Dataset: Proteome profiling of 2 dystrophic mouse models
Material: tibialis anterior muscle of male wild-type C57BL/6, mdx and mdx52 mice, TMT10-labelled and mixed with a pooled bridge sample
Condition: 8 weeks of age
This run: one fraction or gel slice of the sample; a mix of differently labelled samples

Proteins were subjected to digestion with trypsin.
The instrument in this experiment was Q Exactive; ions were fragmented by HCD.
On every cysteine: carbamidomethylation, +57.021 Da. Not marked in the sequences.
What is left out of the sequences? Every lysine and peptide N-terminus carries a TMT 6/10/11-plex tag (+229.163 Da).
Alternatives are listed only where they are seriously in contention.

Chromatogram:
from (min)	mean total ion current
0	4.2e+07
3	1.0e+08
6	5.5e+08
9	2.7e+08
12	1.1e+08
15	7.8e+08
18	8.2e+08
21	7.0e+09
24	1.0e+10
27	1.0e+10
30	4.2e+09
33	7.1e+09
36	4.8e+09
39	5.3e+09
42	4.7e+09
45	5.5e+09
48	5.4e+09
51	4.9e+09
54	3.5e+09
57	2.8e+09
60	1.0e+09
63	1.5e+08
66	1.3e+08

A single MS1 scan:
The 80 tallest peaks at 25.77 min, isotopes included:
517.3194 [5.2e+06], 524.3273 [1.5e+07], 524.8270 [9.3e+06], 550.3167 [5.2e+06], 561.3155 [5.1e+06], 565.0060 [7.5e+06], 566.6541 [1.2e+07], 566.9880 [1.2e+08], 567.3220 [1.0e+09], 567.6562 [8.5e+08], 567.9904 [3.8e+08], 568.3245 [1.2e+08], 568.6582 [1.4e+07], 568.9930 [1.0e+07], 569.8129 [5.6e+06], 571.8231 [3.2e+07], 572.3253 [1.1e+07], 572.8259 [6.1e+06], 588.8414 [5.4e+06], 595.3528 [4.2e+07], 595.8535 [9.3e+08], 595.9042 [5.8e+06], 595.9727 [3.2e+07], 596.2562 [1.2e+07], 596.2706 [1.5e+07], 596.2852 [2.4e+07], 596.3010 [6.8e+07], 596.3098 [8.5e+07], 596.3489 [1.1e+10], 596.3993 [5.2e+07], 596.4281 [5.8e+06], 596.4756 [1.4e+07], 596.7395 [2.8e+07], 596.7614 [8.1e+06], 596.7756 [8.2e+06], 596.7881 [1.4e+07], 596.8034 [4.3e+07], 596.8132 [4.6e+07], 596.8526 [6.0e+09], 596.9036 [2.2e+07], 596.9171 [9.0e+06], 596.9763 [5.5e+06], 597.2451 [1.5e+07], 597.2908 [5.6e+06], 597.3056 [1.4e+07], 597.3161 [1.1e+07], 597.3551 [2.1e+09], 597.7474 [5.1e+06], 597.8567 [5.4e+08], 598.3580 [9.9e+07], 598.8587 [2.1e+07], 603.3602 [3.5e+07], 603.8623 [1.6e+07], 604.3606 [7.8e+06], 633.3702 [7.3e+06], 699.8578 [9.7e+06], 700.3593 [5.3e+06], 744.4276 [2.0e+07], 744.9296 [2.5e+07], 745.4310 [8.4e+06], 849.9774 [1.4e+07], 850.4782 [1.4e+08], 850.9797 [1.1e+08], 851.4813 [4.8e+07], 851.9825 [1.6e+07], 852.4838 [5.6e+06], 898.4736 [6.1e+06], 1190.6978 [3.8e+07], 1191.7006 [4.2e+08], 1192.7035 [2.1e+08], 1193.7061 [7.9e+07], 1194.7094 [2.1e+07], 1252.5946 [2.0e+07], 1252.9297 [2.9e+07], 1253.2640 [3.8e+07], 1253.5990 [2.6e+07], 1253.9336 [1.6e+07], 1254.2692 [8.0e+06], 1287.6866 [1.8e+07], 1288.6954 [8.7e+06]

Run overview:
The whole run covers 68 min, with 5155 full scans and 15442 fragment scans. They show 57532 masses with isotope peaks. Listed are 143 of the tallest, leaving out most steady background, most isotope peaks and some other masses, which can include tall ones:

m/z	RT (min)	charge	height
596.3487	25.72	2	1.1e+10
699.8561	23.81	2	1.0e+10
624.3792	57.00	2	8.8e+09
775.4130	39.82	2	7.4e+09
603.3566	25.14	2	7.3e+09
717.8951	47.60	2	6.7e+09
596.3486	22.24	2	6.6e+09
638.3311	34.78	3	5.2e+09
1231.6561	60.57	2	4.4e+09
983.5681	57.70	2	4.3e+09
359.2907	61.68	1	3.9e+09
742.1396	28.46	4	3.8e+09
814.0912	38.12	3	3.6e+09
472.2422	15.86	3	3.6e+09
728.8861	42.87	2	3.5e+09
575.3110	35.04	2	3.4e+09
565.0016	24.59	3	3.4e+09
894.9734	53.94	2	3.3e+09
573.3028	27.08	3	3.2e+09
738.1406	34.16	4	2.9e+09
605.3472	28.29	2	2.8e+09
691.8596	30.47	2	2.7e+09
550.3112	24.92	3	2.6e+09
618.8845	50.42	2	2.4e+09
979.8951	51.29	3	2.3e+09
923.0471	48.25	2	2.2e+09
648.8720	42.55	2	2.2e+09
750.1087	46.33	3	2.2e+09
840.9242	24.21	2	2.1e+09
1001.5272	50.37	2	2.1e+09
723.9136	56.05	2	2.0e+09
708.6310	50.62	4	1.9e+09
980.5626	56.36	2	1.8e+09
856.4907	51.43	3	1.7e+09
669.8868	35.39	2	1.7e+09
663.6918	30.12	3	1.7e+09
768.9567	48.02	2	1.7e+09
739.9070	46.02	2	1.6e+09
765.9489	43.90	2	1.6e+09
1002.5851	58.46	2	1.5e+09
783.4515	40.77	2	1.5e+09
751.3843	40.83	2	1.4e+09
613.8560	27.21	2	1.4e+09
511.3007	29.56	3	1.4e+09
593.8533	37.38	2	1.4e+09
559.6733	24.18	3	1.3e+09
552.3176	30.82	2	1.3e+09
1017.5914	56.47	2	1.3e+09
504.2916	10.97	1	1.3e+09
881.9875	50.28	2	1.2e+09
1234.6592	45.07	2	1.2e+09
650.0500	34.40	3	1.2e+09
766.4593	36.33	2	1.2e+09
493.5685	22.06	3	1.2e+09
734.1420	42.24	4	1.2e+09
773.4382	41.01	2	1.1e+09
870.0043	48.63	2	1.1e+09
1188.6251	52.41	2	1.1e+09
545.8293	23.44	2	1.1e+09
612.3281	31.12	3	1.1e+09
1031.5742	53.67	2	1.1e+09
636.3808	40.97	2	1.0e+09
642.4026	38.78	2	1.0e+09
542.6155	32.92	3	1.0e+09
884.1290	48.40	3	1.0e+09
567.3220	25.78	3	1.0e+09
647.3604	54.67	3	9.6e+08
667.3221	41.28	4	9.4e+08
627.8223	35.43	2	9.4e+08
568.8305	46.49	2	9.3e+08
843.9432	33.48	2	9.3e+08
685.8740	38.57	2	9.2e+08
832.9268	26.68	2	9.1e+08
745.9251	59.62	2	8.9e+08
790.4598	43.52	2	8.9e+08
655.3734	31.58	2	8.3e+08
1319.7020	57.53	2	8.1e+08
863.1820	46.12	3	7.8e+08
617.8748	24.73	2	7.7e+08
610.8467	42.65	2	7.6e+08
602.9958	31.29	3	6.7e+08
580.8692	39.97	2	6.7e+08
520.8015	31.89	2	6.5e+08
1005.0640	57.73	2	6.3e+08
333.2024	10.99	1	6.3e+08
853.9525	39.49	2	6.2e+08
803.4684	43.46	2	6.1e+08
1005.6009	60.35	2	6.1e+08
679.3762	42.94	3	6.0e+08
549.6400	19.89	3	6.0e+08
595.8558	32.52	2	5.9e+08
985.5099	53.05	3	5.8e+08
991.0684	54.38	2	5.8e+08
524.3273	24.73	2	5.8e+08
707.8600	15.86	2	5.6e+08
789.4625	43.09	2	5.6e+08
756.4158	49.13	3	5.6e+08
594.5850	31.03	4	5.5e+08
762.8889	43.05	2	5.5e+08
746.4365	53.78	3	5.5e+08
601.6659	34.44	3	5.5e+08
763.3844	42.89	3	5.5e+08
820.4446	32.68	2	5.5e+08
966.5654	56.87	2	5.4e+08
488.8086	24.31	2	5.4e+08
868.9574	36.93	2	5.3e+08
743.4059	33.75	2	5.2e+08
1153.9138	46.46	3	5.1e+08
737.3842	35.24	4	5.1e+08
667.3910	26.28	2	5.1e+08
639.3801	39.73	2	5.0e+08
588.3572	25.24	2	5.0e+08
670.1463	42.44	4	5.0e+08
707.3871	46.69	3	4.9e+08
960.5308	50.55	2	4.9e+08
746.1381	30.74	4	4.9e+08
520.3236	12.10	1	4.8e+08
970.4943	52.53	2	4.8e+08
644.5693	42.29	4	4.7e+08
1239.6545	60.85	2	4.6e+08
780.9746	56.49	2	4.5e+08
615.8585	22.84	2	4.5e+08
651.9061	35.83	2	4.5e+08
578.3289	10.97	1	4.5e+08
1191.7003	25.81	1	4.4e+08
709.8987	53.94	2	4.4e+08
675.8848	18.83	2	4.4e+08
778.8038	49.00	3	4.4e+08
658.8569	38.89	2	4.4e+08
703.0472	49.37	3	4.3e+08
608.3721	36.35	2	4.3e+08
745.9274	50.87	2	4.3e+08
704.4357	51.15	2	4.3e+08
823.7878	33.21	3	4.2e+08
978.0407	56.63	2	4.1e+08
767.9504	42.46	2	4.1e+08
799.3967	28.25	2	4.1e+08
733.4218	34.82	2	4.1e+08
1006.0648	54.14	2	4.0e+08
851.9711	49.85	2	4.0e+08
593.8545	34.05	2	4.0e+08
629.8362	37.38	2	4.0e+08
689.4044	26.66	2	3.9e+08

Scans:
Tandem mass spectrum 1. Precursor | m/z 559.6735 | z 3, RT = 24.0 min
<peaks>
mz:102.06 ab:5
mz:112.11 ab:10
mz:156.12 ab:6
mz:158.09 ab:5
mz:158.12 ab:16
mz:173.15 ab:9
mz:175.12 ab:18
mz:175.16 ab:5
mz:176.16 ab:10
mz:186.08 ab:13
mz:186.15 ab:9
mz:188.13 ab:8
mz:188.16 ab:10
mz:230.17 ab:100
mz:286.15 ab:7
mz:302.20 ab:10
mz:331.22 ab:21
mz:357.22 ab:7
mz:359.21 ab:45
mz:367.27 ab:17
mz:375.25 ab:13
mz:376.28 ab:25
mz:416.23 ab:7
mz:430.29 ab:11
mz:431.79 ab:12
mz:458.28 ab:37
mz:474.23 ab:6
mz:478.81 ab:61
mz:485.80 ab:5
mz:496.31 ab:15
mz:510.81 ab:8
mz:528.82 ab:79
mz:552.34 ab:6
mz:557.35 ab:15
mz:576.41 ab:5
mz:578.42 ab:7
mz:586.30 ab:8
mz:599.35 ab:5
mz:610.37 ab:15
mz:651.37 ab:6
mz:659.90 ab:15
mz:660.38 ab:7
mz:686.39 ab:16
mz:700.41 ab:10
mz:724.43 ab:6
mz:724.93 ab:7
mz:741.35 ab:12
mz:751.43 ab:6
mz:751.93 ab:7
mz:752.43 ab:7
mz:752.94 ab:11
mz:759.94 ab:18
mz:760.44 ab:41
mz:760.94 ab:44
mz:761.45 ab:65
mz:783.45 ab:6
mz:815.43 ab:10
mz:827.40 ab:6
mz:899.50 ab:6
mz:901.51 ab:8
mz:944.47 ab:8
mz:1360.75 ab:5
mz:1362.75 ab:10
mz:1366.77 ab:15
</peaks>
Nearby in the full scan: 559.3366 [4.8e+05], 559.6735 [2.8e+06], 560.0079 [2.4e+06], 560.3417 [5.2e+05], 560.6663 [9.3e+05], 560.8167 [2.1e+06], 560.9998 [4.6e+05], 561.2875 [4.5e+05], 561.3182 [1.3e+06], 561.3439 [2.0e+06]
Interpretation: EVVEEEKK (confidence 0.99)
Protein: Myosin-binding protein C, fast-type (Mybpc2, Q5XKE0)
Labelled peaks: 230.17: cleaved tag, 359.21: b1+, 458.28: b2+, 376.28: y1+, 331.22: a1+, 367.27: y2++, 686.39: b4+, 659.90: y7++, 557.35: b3+, 610.37: y6++, 496.31: y4++, 431.79: y3++, 430.29: a2+, 815.43: b5+, 944.47: b6+, 651.37: b7++, 102.06: E immonium

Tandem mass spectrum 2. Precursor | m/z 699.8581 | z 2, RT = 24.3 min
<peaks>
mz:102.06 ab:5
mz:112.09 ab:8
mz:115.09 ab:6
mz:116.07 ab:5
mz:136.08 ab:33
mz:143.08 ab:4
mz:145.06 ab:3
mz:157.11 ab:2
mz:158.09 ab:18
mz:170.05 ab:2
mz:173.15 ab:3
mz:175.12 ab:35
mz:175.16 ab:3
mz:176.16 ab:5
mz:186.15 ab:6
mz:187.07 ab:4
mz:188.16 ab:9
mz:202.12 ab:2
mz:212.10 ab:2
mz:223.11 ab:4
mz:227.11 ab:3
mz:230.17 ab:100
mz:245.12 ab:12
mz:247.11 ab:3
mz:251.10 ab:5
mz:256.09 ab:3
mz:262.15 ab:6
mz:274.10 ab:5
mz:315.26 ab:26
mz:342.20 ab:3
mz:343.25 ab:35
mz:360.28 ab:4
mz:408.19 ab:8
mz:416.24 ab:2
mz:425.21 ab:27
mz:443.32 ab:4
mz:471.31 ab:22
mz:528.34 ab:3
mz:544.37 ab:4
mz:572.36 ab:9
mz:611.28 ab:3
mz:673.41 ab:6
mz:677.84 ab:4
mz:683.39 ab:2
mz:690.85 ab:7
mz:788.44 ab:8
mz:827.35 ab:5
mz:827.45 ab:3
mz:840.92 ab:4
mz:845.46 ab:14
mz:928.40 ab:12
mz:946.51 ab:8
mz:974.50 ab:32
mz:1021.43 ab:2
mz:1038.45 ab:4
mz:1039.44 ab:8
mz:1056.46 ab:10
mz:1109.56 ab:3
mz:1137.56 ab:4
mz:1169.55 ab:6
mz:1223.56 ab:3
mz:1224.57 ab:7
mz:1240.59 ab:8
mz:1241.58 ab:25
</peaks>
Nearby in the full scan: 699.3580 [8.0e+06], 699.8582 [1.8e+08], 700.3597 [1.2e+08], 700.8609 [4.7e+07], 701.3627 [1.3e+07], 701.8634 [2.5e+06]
Interpretation: LQTESGEYSR (confidence 0.99)
Protein: Myosin-1 (Myh1, Q5SX40)
Labelled peaks: 230.17: cleaved tag, 343.25: b1+, 175.12: y1+, 136.08: Y immonium, 974.50: b7+, 425.21: y3+, 315.26: a1+, 471.31: b2+, 158.09: y1-NH3+, 845.46: b6+, 928.40: y8+, 245.12: y2-NH3+, 1056.46: y9+, 572.36: b3+, 1039.44: y9-NH3+, 946.51: a7+, 788.44: b5+, 112.09: R-NH3 immonium, 408.19: y3-NH3+, 690.85: parent-H2O++, 262.15: y2+, 102.06: E immonium, 274.10: int(ESG), 251.10: int(YS), 827.35: y7+, 187.07: int(GE), 544.37: a3+, 1137.56: b8+, 1038.45: y9-H2O+, 443.32: a2+, 223.11: int(YS-CO), 611.28: y5+, 1109.56: a8+, 827.45: b6-H2O+, 256.09: int(ESG-H2O), 145.06: int(SG), 683.39: b4-H2O+, 157.11: y1-H2O+

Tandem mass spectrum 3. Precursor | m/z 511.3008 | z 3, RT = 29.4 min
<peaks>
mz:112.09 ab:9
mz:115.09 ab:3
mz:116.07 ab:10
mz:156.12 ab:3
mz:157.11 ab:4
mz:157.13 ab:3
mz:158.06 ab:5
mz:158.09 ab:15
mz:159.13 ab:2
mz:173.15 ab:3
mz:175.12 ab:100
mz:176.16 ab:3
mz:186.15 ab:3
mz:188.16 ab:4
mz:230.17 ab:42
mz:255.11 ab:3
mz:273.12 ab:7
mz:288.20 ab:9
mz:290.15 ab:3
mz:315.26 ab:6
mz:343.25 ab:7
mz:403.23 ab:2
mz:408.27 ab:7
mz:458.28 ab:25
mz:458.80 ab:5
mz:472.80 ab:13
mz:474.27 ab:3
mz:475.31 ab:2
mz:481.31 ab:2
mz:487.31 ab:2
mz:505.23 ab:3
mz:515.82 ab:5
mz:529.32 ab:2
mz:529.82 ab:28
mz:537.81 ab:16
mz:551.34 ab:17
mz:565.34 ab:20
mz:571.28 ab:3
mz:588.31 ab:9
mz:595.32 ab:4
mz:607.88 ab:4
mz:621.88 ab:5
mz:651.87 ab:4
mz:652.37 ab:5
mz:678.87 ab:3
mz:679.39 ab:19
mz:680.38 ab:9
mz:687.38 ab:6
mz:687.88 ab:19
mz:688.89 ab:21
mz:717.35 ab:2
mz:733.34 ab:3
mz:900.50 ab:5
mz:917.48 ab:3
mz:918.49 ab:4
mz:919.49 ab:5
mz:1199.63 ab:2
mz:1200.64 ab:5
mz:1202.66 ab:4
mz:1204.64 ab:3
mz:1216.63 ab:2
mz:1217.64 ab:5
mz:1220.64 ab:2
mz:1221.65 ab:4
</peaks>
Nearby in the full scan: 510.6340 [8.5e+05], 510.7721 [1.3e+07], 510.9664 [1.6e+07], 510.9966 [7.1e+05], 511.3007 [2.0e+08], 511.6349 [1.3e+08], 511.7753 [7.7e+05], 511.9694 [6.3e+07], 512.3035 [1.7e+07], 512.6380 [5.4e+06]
Interpretation: LDKENAIDR (confidence 0.50); alternatively LDKENALDR (confidence 0.50)
Protein: Tropomyosin alpha-1 chain (Tpm1, P58771) (or a close relative)
Labelled peaks (first sequence): 175.12: y1+, 230.17: cleaved tag, 529.82: b5++, 458.28: b2+, 565.34: b6++, 679.39: b8++, 537.81: y7++, 158.09: y1-NH3+, 472.80: b4++, 588.31: y5+, 112.09: R-NH3 immonium, 343.25: b1+, 273.12: y2-NH3+, 408.27: b3++, 315.26: a1+, 621.88: b7++, 157.11: y1-H2O+, 595.32: y8++, 571.28: y5-NH3+, 474.27: y4+, 290.15: y2+, 717.35: y6+, 403.23: y3+, 487.31: int(KE)

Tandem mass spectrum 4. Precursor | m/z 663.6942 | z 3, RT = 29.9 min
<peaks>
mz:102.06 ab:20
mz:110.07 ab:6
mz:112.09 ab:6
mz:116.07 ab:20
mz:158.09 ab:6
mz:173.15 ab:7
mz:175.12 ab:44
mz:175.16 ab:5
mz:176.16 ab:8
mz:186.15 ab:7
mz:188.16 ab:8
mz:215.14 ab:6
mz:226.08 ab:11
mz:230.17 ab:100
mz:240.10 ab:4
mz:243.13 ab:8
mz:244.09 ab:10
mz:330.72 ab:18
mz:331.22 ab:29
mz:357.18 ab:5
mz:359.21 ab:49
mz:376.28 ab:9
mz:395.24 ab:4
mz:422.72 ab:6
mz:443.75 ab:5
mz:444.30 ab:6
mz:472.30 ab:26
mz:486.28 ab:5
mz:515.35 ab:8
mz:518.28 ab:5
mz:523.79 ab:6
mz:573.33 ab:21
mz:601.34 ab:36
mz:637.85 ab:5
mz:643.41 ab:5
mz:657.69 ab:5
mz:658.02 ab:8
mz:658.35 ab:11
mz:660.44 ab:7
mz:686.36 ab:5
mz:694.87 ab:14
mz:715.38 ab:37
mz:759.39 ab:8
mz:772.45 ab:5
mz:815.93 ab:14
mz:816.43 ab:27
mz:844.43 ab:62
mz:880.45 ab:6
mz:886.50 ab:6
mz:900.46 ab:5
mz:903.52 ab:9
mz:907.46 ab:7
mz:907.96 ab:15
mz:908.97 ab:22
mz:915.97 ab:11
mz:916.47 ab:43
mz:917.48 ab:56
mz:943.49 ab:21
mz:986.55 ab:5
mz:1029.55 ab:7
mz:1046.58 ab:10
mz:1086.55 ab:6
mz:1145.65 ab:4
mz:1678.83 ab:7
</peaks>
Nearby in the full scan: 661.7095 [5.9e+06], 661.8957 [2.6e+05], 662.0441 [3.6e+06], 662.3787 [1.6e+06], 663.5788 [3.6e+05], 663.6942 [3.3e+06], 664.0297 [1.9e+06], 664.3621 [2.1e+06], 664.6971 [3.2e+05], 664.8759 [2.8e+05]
Interpretation: ELENEVE(+14.02)NEQKR (confidence 0.90)
Protein: Myosin-4 (Myh4, Q5SX39)
Labelled peaks: 230.17: cleaved tag, 844.43: b5+, 359.21: b1+, 175.12: y1+, 715.38: b4+, 601.34: b3+, 331.22: a1+, 816.43: a5+, 472.30: b2+, 943.49: b6+, 573.33: y7++, 102.06: E immonium, 330.72: y3++, 815.93: y11++, 694.87: y9++, 226.08: int(EN-H2O), 658.35: parent-NH3+++ isotope, 244.09: int(EN), 1046.58: y6+, 903.52: y5+, 658.02: parent-NH3+++, 243.13: int(LE), 515.35: y2-NH3+, 759.39: y10++, 1029.55: y6-NH3+, 660.44: y3+, 158.09: y1-NH3+, 112.09: R-NH3 immonium, 523.79: y6++, 215.14: int(LE-CO), 886.50: y5-NH3+, 1086.55: b7+, 444.30: a2+, 643.41: y3-NH3+, 443.75: y5-NH3++, 637.85: y8++, 686.36: y9-NH3++, 657.69: parent-H2O+++, 357.18: int(LEN), 772.45: y4-NH3+, 1145.65: y7+, 395.24: y4++

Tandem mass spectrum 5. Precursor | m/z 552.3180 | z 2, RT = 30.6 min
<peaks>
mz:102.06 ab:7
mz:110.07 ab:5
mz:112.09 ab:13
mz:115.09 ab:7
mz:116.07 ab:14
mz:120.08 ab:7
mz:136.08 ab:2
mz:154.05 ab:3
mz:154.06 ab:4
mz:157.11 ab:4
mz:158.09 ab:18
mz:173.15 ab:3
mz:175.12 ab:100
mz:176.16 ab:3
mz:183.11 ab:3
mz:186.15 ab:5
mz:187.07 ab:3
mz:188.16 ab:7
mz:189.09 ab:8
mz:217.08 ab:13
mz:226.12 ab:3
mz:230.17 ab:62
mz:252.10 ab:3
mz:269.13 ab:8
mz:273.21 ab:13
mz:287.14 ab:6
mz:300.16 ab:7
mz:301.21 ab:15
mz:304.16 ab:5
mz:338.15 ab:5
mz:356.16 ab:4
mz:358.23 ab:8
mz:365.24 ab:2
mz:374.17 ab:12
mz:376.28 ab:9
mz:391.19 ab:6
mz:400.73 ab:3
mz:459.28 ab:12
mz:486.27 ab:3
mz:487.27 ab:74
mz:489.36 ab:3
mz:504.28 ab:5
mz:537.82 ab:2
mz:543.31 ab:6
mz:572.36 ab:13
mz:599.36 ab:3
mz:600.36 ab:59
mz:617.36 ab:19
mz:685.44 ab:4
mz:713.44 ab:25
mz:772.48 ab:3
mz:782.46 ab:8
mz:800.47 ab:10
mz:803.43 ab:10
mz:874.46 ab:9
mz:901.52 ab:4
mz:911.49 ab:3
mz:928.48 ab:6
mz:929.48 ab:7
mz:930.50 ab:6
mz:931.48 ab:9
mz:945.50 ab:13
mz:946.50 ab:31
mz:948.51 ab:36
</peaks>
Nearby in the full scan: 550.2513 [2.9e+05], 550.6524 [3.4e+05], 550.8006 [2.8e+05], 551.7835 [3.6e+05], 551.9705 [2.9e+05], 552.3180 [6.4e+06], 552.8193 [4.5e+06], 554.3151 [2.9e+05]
Interpretation: AGEILSER (confidence 0.99)
Protein: Nebulin (Neb, A0A571BF58)
Labelled peaks: 175.12: y1+, 487.27: b3+, 230.17: cleaved tag, 600.36: b4+, 713.44: b5+, 617.36: y5+, 158.09: y1-NH3+, 301.21: b1+, 273.21: a1+, 112.09: R-NH3 immonium, 572.36: a4+, 217.08: int(SE), 459.28: a3+, 374.17: y3-NH3+, 803.43: y7+, 800.47: b6+, 189.09: int(SE-CO), 782.46: b6-H2O+, 358.23: b2+, 102.06: E immonium, 300.16: int(GEI), 391.19: y3+, 287.14: y2-NH3+, 543.31: parent-H2O++, 304.16: y2+, 504.28: y4+, 685.44: a5+, 157.11: y1-H2O+, 486.27: y4-H2O+, 187.07: int(GE), 599.36: y5-H2O+, 772.48: a6+

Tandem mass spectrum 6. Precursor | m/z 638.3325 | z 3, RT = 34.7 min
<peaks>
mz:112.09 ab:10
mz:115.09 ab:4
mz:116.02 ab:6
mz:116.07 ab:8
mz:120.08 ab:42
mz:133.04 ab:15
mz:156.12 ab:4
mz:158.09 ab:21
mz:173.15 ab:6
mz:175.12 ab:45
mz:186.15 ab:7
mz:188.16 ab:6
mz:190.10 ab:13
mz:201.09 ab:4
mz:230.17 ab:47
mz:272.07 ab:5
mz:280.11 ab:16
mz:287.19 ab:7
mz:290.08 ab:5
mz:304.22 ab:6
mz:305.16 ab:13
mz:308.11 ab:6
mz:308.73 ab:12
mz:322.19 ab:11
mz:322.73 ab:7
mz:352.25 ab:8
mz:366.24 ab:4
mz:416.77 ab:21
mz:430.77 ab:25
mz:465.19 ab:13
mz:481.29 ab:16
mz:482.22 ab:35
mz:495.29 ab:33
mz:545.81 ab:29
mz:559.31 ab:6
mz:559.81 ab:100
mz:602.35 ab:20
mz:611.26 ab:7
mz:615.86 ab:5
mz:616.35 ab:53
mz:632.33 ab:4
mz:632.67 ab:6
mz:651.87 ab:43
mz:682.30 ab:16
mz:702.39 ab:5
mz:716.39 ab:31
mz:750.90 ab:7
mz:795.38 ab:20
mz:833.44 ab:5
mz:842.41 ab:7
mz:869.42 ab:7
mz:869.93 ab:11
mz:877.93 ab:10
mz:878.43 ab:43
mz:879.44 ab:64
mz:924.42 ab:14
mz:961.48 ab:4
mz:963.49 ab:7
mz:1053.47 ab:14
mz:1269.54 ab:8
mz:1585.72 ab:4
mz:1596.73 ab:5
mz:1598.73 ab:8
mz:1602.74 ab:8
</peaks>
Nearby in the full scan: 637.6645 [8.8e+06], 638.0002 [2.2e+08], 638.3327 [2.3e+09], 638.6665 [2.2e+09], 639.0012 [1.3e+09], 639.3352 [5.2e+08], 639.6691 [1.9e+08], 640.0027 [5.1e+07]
Interpretation: GKSEEELAECFR (confidence 0.99)
Protein: Troponin C, skeletal muscle (Tnnc2, P20801)
Labelled peaks: 559.81: b6++, 616.35: b7++, 230.17: cleaved tag, 175.12: y1+, 651.87: b8++, 120.08: F immonium, 482.22: y3+, 495.29: b5++, 716.39: b9++, 430.77: b4++, 158.09: y1-NH3+, 795.38: y6+, 682.30: y5+, 280.11: int(CF-CO), 133.04: C(cam) immonium, 924.42: y7+, 1053.47: y8+, 305.16: y2-NH3+, 465.19: y3-NH3+, 322.19: y2+, 112.09: R-NH3 immonium, 1269.54: y10+, 611.26: y4+, 322.73: b2++, 287.19: b1+, 632.67: parent-H2O+++ isotope, 308.11: int(CF), 290.08: int(EC), 272.07: int(EC-H2O), 366.24: b3++, 201.09: int(AE), 632.33: parent-H2O+++

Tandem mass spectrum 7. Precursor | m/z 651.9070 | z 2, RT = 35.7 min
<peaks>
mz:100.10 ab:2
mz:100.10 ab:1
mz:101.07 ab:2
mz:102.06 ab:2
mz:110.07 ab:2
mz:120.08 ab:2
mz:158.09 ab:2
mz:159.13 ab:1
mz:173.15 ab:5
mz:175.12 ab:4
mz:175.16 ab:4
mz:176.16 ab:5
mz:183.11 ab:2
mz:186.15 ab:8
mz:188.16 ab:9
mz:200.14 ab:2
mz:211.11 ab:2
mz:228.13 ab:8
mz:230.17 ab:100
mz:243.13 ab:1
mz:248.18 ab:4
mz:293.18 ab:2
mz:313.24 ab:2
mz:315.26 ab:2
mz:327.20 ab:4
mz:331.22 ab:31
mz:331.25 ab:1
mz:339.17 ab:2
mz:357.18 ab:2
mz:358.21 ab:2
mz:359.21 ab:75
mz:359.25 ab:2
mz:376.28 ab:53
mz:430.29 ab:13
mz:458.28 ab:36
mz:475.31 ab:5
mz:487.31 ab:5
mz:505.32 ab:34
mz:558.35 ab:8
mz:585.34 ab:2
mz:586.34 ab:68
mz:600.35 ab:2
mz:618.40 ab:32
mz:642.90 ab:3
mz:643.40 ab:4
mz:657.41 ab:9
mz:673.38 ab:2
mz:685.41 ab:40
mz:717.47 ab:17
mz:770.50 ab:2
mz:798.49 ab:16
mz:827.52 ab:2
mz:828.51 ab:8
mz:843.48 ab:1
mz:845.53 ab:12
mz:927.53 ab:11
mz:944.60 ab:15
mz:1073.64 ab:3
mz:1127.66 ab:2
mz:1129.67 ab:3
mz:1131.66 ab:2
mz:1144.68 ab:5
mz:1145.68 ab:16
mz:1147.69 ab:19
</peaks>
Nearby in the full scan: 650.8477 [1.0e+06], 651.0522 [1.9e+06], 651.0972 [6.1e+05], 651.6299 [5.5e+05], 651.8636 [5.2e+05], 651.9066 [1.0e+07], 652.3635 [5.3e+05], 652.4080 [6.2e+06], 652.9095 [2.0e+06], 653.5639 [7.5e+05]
Interpretation: EVQVIEK (confidence 0.99)
Protein: Titin (Ttn, A2ASS6)
Labelled peaks: 230.17: cleaved tag, 359.21: b1+, 586.34: b3+, 376.28: y1+, 685.41: b4+, 458.28: b2+, 505.32: y2+, 618.40: y3+, 331.22: a1+, 717.47: y4+, 798.49: b5+, 944.60: y6+, 430.29: a2+, 845.53: y5+, 927.53: b6+, 657.41: a4+, 828.51: y5-NH3+, 228.13: int(VQ), 558.35: a3+, 487.31: y2-H2O+, 643.40: parent-NH3++, 327.20: int(VQV), 642.90: parent-H2O++, 827.52: y5-H2O+, 770.50: a5+, 102.06: E immonium, 359.25: y1-NH3+, 101.07: Q immonium, 200.14: int(VQ-CO), 243.13: int(IE)

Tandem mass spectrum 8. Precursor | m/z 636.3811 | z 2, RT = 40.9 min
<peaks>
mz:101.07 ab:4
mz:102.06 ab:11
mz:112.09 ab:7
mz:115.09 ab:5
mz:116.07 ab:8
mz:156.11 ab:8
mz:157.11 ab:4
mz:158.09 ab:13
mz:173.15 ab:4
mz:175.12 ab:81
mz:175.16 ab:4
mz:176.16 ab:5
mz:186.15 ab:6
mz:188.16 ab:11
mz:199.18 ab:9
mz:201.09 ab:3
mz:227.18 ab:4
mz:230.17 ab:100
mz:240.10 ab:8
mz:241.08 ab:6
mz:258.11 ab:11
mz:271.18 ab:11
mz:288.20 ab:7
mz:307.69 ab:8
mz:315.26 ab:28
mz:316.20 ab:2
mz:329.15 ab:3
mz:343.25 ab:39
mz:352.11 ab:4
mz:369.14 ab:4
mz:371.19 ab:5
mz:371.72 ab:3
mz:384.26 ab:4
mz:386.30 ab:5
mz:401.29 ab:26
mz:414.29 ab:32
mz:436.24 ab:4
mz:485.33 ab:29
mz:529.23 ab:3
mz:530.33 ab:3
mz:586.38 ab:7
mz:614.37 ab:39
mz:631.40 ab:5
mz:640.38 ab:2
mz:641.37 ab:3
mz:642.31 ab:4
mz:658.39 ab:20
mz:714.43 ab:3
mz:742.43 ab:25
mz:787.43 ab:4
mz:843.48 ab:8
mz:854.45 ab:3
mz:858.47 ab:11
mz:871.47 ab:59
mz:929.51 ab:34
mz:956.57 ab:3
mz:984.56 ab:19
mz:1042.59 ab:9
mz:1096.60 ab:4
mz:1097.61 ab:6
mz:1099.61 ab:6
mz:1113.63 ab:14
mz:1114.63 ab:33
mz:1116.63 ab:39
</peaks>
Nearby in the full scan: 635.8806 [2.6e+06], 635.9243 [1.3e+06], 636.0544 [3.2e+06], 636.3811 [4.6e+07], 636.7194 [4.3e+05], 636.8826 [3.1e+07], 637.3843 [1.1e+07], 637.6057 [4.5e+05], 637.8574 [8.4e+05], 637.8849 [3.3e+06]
Interpretation: LAAEQELIR (confidence 0.99)
Protein: Plectin (Plec, Q9QXS1)
Labelled peaks: 230.17: cleaved tag, 175.12: y1+, 871.47: b6+, 343.25: b1+, 614.37: b4+, 929.51: y8+, 414.29: b2+, 485.33: b3+, 315.26: a1+, 401.29: y3+, 742.43: b5+, 658.39: y5+, 984.56: b7+, 158.09: y1-NH3+, 271.18: y2-NH3+, 858.47: y7+, 258.11: int(EQ), 102.06: E immonium, 199.18: int(LI-CO), 240.10: int(EQ-H2O), 843.48: a6+, 112.09: R-NH3 immonium, 288.20: y2+, 586.38: a4+, 371.19: int(QEL), 386.30: a2+, 384.26: y3-NH3+, 101.07: Q immonium, 227.18: int(LI), 157.11: y1-H2O+, 787.43: y6+, 956.57: a7+, 530.33: y4+, 854.45: b6-NH3+, 201.09: int(AE), 714.43: a5+, 641.37: y5-NH3+, 329.15: int(AEQ), 640.38: y5-H2O+

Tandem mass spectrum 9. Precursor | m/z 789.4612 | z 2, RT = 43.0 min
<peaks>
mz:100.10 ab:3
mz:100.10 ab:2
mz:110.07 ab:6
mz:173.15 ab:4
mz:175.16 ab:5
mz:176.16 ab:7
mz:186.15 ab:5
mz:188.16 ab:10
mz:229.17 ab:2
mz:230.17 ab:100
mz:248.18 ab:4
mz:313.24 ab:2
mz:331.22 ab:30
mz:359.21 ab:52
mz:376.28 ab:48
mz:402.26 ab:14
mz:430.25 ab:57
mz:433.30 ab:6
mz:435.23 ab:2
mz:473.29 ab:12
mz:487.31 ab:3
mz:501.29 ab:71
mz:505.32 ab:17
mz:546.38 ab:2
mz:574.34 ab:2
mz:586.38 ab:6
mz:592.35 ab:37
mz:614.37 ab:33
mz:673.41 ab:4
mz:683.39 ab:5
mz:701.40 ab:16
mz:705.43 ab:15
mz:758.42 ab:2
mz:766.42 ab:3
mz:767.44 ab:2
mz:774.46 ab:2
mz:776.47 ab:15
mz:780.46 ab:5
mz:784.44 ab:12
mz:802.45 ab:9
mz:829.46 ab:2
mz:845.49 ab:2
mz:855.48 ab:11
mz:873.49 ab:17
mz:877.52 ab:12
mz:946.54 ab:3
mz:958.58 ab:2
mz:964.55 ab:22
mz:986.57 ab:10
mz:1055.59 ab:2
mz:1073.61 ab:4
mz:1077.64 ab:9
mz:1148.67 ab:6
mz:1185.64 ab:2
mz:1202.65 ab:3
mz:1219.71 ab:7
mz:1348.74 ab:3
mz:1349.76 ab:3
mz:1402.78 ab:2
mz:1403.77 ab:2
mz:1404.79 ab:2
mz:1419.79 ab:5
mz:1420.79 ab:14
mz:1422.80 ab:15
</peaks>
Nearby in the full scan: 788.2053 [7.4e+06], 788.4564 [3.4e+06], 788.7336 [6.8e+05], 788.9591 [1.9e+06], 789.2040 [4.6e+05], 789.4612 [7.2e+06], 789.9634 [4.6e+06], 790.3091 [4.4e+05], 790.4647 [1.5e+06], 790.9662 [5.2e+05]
Interpretation: EAALSTALSEK (confidence 0.99)
Protein: Prelamin-A/C (Lmna, P48678)
Labelled peaks: 230.17: cleaved tag, 501.29: b3+, 430.25: b2+, 359.21: b1+, 376.28: y1+, 592.35: y3+, 614.37: b4+, 331.22: a1+, 964.55: y7+, 505.32: y2+, 873.49: b7+, 701.40: b5+, 776.47: y5+, 705.43: y4+, 402.26: a2+, 473.29: a3+, 784.44: b6-H2O+, 877.52: y6+, 855.48: b7-H2O+, 986.57: b8+, 802.45: b6+, 1077.64: y8+, 1219.71: y10+, 586.38: a4+, 1148.67: y9+, 780.46: parent-H2O++, 683.39: b5-H2O+, 673.41: a5+, 1073.61: b9+, 487.31: y2-H2O+, 1202.65: b10+, 946.54: y7-H2O+, 774.46: a6+, 1055.59: b9-H2O+, 845.49: a7+, 958.58: a8+, 574.34: y3-H2O+

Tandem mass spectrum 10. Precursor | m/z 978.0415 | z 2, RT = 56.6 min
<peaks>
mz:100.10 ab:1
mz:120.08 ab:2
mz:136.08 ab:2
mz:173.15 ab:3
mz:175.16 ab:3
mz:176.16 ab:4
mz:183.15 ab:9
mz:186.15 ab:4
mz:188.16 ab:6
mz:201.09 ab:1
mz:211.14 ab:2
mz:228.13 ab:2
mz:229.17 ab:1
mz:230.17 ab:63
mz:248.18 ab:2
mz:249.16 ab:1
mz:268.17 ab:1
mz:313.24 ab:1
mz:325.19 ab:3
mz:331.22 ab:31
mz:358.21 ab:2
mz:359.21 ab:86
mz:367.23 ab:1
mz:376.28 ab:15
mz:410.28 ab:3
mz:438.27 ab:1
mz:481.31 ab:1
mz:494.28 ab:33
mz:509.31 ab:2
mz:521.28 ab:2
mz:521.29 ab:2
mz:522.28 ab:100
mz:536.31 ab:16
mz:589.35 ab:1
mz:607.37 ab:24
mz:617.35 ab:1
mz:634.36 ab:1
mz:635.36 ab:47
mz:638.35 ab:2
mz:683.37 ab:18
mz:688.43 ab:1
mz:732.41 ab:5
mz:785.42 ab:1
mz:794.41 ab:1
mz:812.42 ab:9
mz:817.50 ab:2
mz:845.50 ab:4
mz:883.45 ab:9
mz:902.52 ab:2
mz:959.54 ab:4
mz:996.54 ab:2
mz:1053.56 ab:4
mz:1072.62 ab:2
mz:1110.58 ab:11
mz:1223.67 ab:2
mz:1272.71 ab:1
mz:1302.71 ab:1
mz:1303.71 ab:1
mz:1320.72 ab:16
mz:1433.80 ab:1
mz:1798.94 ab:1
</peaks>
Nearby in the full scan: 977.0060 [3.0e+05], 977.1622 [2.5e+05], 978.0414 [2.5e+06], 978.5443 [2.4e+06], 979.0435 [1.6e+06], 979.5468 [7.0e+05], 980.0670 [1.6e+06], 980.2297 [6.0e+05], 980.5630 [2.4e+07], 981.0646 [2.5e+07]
Interpretation: EYLPIGGLAEFCK (confidence 0.99)
Protein: Aspartate aminotransferase, mitochondrial (Got2, P05202)
Labelled peaks: 522.28: b2+, 359.21: b1+, 230.17: cleaved tag, 635.36: b3+, 494.28: a2+, 331.22: a1+, 607.37: a3+, 683.37: y3+, 536.31: y2+, 1320.72: y10+, 376.28: y1+, 1110.58: y8+, 812.42: y4+, 883.45: y5+, 183.15: int(LP-CO), 732.41: b4+, 959.54: b7+, 845.50: b5+, 1053.56: y7+, 325.19: int(PIGG), 211.14: int(LP), 996.54: y6+, 1223.67: y9+, 136.08: Y immonium, 817.50: a5+, 228.13: int(IGG), 509.31: int(PIGGLA), 1072.62: b8+, 120.08: F immonium, 902.52: b6+, 794.41: y4-H2O+, 438.27: int(PIGGL), 1433.80: y11+, 1303.71: y10-H2O+ isotope, 1272.71: b10+, 1302.71: y10-H2O+, 268.17: int(PIG), 201.09: int(AE), 617.35: b3-H2O+

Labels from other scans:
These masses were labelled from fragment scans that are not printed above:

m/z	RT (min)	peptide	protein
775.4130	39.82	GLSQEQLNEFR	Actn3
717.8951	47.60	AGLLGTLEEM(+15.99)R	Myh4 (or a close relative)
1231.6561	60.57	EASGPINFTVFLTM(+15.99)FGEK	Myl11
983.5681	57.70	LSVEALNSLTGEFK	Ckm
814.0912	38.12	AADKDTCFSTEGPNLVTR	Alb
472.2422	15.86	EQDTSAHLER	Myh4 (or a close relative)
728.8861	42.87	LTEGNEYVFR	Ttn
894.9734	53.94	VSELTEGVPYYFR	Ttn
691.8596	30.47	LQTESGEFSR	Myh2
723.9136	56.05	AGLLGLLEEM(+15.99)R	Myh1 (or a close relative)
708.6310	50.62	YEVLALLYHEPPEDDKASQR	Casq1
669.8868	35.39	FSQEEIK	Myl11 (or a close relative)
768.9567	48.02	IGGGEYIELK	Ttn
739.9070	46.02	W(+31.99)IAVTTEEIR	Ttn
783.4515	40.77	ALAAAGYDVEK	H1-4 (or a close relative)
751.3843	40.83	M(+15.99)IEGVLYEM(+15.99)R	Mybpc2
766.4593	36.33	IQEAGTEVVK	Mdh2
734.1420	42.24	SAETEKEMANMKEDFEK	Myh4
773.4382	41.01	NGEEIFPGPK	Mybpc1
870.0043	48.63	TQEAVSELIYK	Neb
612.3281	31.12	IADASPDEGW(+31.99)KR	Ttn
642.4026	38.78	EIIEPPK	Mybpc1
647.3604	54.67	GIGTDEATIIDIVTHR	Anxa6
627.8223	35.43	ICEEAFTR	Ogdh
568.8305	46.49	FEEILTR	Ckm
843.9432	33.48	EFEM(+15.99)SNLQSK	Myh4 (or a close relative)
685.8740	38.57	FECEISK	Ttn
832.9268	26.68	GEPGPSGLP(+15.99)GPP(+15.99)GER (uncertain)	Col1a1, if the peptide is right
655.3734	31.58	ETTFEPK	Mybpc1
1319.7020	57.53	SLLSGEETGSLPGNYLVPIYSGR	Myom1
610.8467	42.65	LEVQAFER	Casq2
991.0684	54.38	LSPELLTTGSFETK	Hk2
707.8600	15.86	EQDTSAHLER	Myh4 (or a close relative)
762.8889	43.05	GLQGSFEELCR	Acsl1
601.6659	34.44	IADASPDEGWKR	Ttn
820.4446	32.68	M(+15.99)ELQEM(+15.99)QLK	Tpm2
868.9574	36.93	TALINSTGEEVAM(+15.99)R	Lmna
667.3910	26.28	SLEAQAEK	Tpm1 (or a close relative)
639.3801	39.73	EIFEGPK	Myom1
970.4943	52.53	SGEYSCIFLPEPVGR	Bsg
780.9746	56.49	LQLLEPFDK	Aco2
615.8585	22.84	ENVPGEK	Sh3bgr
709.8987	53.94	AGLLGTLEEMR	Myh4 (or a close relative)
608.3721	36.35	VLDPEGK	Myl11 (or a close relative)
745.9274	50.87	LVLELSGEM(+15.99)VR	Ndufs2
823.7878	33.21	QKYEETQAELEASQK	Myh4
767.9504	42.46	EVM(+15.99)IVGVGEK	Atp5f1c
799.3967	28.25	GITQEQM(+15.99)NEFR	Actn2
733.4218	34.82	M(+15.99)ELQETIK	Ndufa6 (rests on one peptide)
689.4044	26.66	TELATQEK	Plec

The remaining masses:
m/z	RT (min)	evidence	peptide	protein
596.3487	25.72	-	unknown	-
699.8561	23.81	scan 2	LQTESGEYSR	Myh1
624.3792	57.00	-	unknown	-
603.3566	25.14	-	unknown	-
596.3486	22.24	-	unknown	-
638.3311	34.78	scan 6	GKSEEELAECFR	Tnnc2
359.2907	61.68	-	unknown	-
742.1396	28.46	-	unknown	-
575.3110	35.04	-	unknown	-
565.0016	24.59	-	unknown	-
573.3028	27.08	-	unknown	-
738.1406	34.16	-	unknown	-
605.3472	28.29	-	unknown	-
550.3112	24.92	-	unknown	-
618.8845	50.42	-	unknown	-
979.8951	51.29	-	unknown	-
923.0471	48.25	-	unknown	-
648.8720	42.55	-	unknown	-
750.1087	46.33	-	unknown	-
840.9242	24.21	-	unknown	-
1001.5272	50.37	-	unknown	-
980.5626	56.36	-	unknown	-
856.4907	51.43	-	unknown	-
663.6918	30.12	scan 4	ELENEVE(+14.02)NEQKR	Myh4
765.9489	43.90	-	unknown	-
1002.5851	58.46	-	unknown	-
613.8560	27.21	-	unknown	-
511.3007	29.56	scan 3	LDKENAIDR (I or L uncertain)	Tpm1 (or a close relative)
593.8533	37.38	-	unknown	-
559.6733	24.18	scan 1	EVVEEEKK	Mybpc2
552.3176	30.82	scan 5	AGEILSER	Neb
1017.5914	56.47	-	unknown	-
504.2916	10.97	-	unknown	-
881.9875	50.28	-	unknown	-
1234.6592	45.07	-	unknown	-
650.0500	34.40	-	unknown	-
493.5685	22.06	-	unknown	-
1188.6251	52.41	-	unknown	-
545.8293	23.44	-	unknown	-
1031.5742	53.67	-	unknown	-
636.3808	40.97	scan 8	LAAEQELIR	Plec
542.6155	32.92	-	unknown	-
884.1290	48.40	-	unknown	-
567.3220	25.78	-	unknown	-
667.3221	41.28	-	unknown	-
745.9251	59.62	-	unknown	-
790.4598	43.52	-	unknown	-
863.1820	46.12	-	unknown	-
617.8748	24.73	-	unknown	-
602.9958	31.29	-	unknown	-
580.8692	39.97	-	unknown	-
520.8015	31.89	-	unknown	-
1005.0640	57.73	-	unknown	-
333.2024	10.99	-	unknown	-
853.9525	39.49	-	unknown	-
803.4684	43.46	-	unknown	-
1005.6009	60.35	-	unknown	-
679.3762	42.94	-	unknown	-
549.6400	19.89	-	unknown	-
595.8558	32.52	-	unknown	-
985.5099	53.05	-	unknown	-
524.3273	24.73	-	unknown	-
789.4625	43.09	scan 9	EAALSTALSEK	Lmna
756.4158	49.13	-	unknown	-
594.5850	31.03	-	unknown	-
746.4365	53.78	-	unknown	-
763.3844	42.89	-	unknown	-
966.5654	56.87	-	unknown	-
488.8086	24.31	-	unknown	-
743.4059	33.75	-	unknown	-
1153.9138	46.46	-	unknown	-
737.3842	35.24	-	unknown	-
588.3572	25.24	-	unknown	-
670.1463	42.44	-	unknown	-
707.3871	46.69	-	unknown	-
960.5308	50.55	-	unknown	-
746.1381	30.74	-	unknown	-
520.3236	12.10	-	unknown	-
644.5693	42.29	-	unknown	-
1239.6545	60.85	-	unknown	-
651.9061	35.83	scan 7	EVQVIEK	Ttn
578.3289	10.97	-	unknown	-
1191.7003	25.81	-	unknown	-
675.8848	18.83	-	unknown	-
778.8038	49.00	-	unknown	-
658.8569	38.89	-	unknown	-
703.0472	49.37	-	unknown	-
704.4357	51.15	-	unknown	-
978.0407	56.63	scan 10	EYLPIGGLAEFCK	Got2
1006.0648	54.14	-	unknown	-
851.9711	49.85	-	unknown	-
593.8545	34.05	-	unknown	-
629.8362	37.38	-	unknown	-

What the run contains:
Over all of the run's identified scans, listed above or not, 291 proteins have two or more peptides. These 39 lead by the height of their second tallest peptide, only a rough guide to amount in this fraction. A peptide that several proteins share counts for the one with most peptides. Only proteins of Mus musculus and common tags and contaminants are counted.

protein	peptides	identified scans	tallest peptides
Titin (Ttn, A2ASS6)	243	319	3.5e+09 3.3e+09 1.9e+09
Myosin-1 (Myh1, Q5SX40)	32	61	1.0e+10 2.0e+09 2.0e+08
Myosin-4 (Myh4, Q5SX39)	92	184	6.7e+09 1.7e+09 1.2e+09
Myosin regulatory light chain 11 (Myl11, P97457)	11	21	4.4e+09 1.7e+09 4.3e+08
Myosin-binding protein C, fast-type (Mybpc2, Q5XKE0)	16	19	1.4e+09 1.3e+09 8.3e+07
Nebulin (Neb, A0A571BF58)	62	83	1.3e+09 1.1e+09 2.8e+08
Myosin-binding protein C, slow-type (Mybpc1, Q6P6L5)	17	23	1.1e+09 1.0e+09 8.3e+08
Creatine kinase M-type (Ckm, P07310)	13	25	4.3e+09 9.3e+08 2.2e+08
Tropomyosin alpha-1 chain (Tpm1, P58771)	28	71	1.8e+09 8.5e+08 5.1e+08
Actin, alpha skeletal muscle (Acta1, P68134)	17	25	8.1e+08 6.3e+08 2.1e+08
Prelamin-A/C (Lmna, P48678)	7	9	5.6e+08 5.3e+08 3.0e+07
Myomesin-1 (Myom1, Q62234)	13	17	8.1e+08 5.0e+08 2.9e+07
Alpha-actinin-2 (Actn2, Q9JI91)	13	24	8.2e+08 4.1e+08 2.0e+08
Plectin (Plec, Q9QXS1)	22	27	1.0e+09 3.9e+08 3.3e+08
Hexokinase-2 (Hk2, O08528)	3	5	5.8e+08 3.9e+08 1.5e+07
Ryanodine receptor 1 (Ryr1, E9PZQ0)	11	14	4.8e+08 3.6e+08 2.9e+08
Sarcoplasmic/endoplasmic reticulum calcium ATPase 1 (Atp2a1, Q8R429)	20	34	2.6e+08 2.4e+08 1.3e+08
Obscurin (Obscn, A2AAJ9)	15	17	3.2e+08 1.8e+08 4.0e+07
Endoplasmic reticulum chaperone BiP (Hspa5, P20029)	2	4	3.4e+08 1.8e+08
NADH dehydrogenase [ubiquinone] iron-sulfur protein 2, mitochondrial (Ndufs2, Q91WD5)	2	6	4.3e+08 1.7e+08
Fructose-bisphosphate aldolase A (Aldoa, P05064)	15	18	3.4e+08 1.5e+08 1.1e+08
SH3 domain-binding glutamic acid-rich protein (Sh3bgr, Q9WUZ7)	2	3	4.5e+08 1.5e+08
Myomesin-3 (Myom3, A2ABU4)	6	6	2.7e+08 1.4e+08 4.5e+07
Alpha-actinin-3 (Actn3, O88990)	20	36	7.4e+09 1.3e+08 8.6e+07
Myosin light chain 1/3, skeletal muscle isoform (Myl1, P05977)	10	17	2.6e+08 1.2e+08 4.0e+07
Long-chain-fatty-acid--CoA ligase 1 (Acsl1, P41216)	6	7	5.5e+08 1.1e+08 5.6e+06
Albumin (Alb, P07724)	17	25	3.6e+09 1.0e+08 8.7e+07
Beta-enolase (Eno3, P21550)	11	19	1.9e+08 1.0e+08 4.8e+07
Aconitate hydratase, mitochondrial (Aco2, Q99KI0)	12	15	4.5e+08 9.2e+07 1.6e+07
Laminin subunit alpha-2 (Lama2, Q60675)	5	6	2.0e+08 8.2e+07 1.6e+07
Malate dehydrogenase, mitochondrial (Mdh2, P08249)	4	5	1.2e+09 7.8e+07 4.0e+07
Glycogen phosphorylase, muscle form (Pygm, Q9WUB3)	18	20	1.4e+08 7.5e+07 4.8e+07
Calsequestrin-1 (Casq1, O09165)	6	8	1.9e+09 6.7e+07 5.0e+07
Parvalbumin alpha (Pvalb, P32848)	5	12	9.5e+07 6.5e+07 1.8e+07
Glyceraldehyde-3-phosphate dehydrogenase (Gapdh, P16858)	5	10	5.8e+07 4.6e+07 2.3e+07
Myomesin 2 (Myom2, Q14BI5)	11	15	8.4e+07 4.5e+07 2.7e+07
Troponin T, fast skeletal muscle (Tnnt3, Q9QZ47)	9	11	8.0e+07 4.0e+07 2.2e+07
Stress-70 protein, mitochondrial (Hspa9, P38647)	5	8	1.1e+08 4.0e+07 2.4e+07
Glutathione S-transferase Mu 2 (Gstm2, P15626)	3	7	1.1e+08 4.0e+07 1.3e+07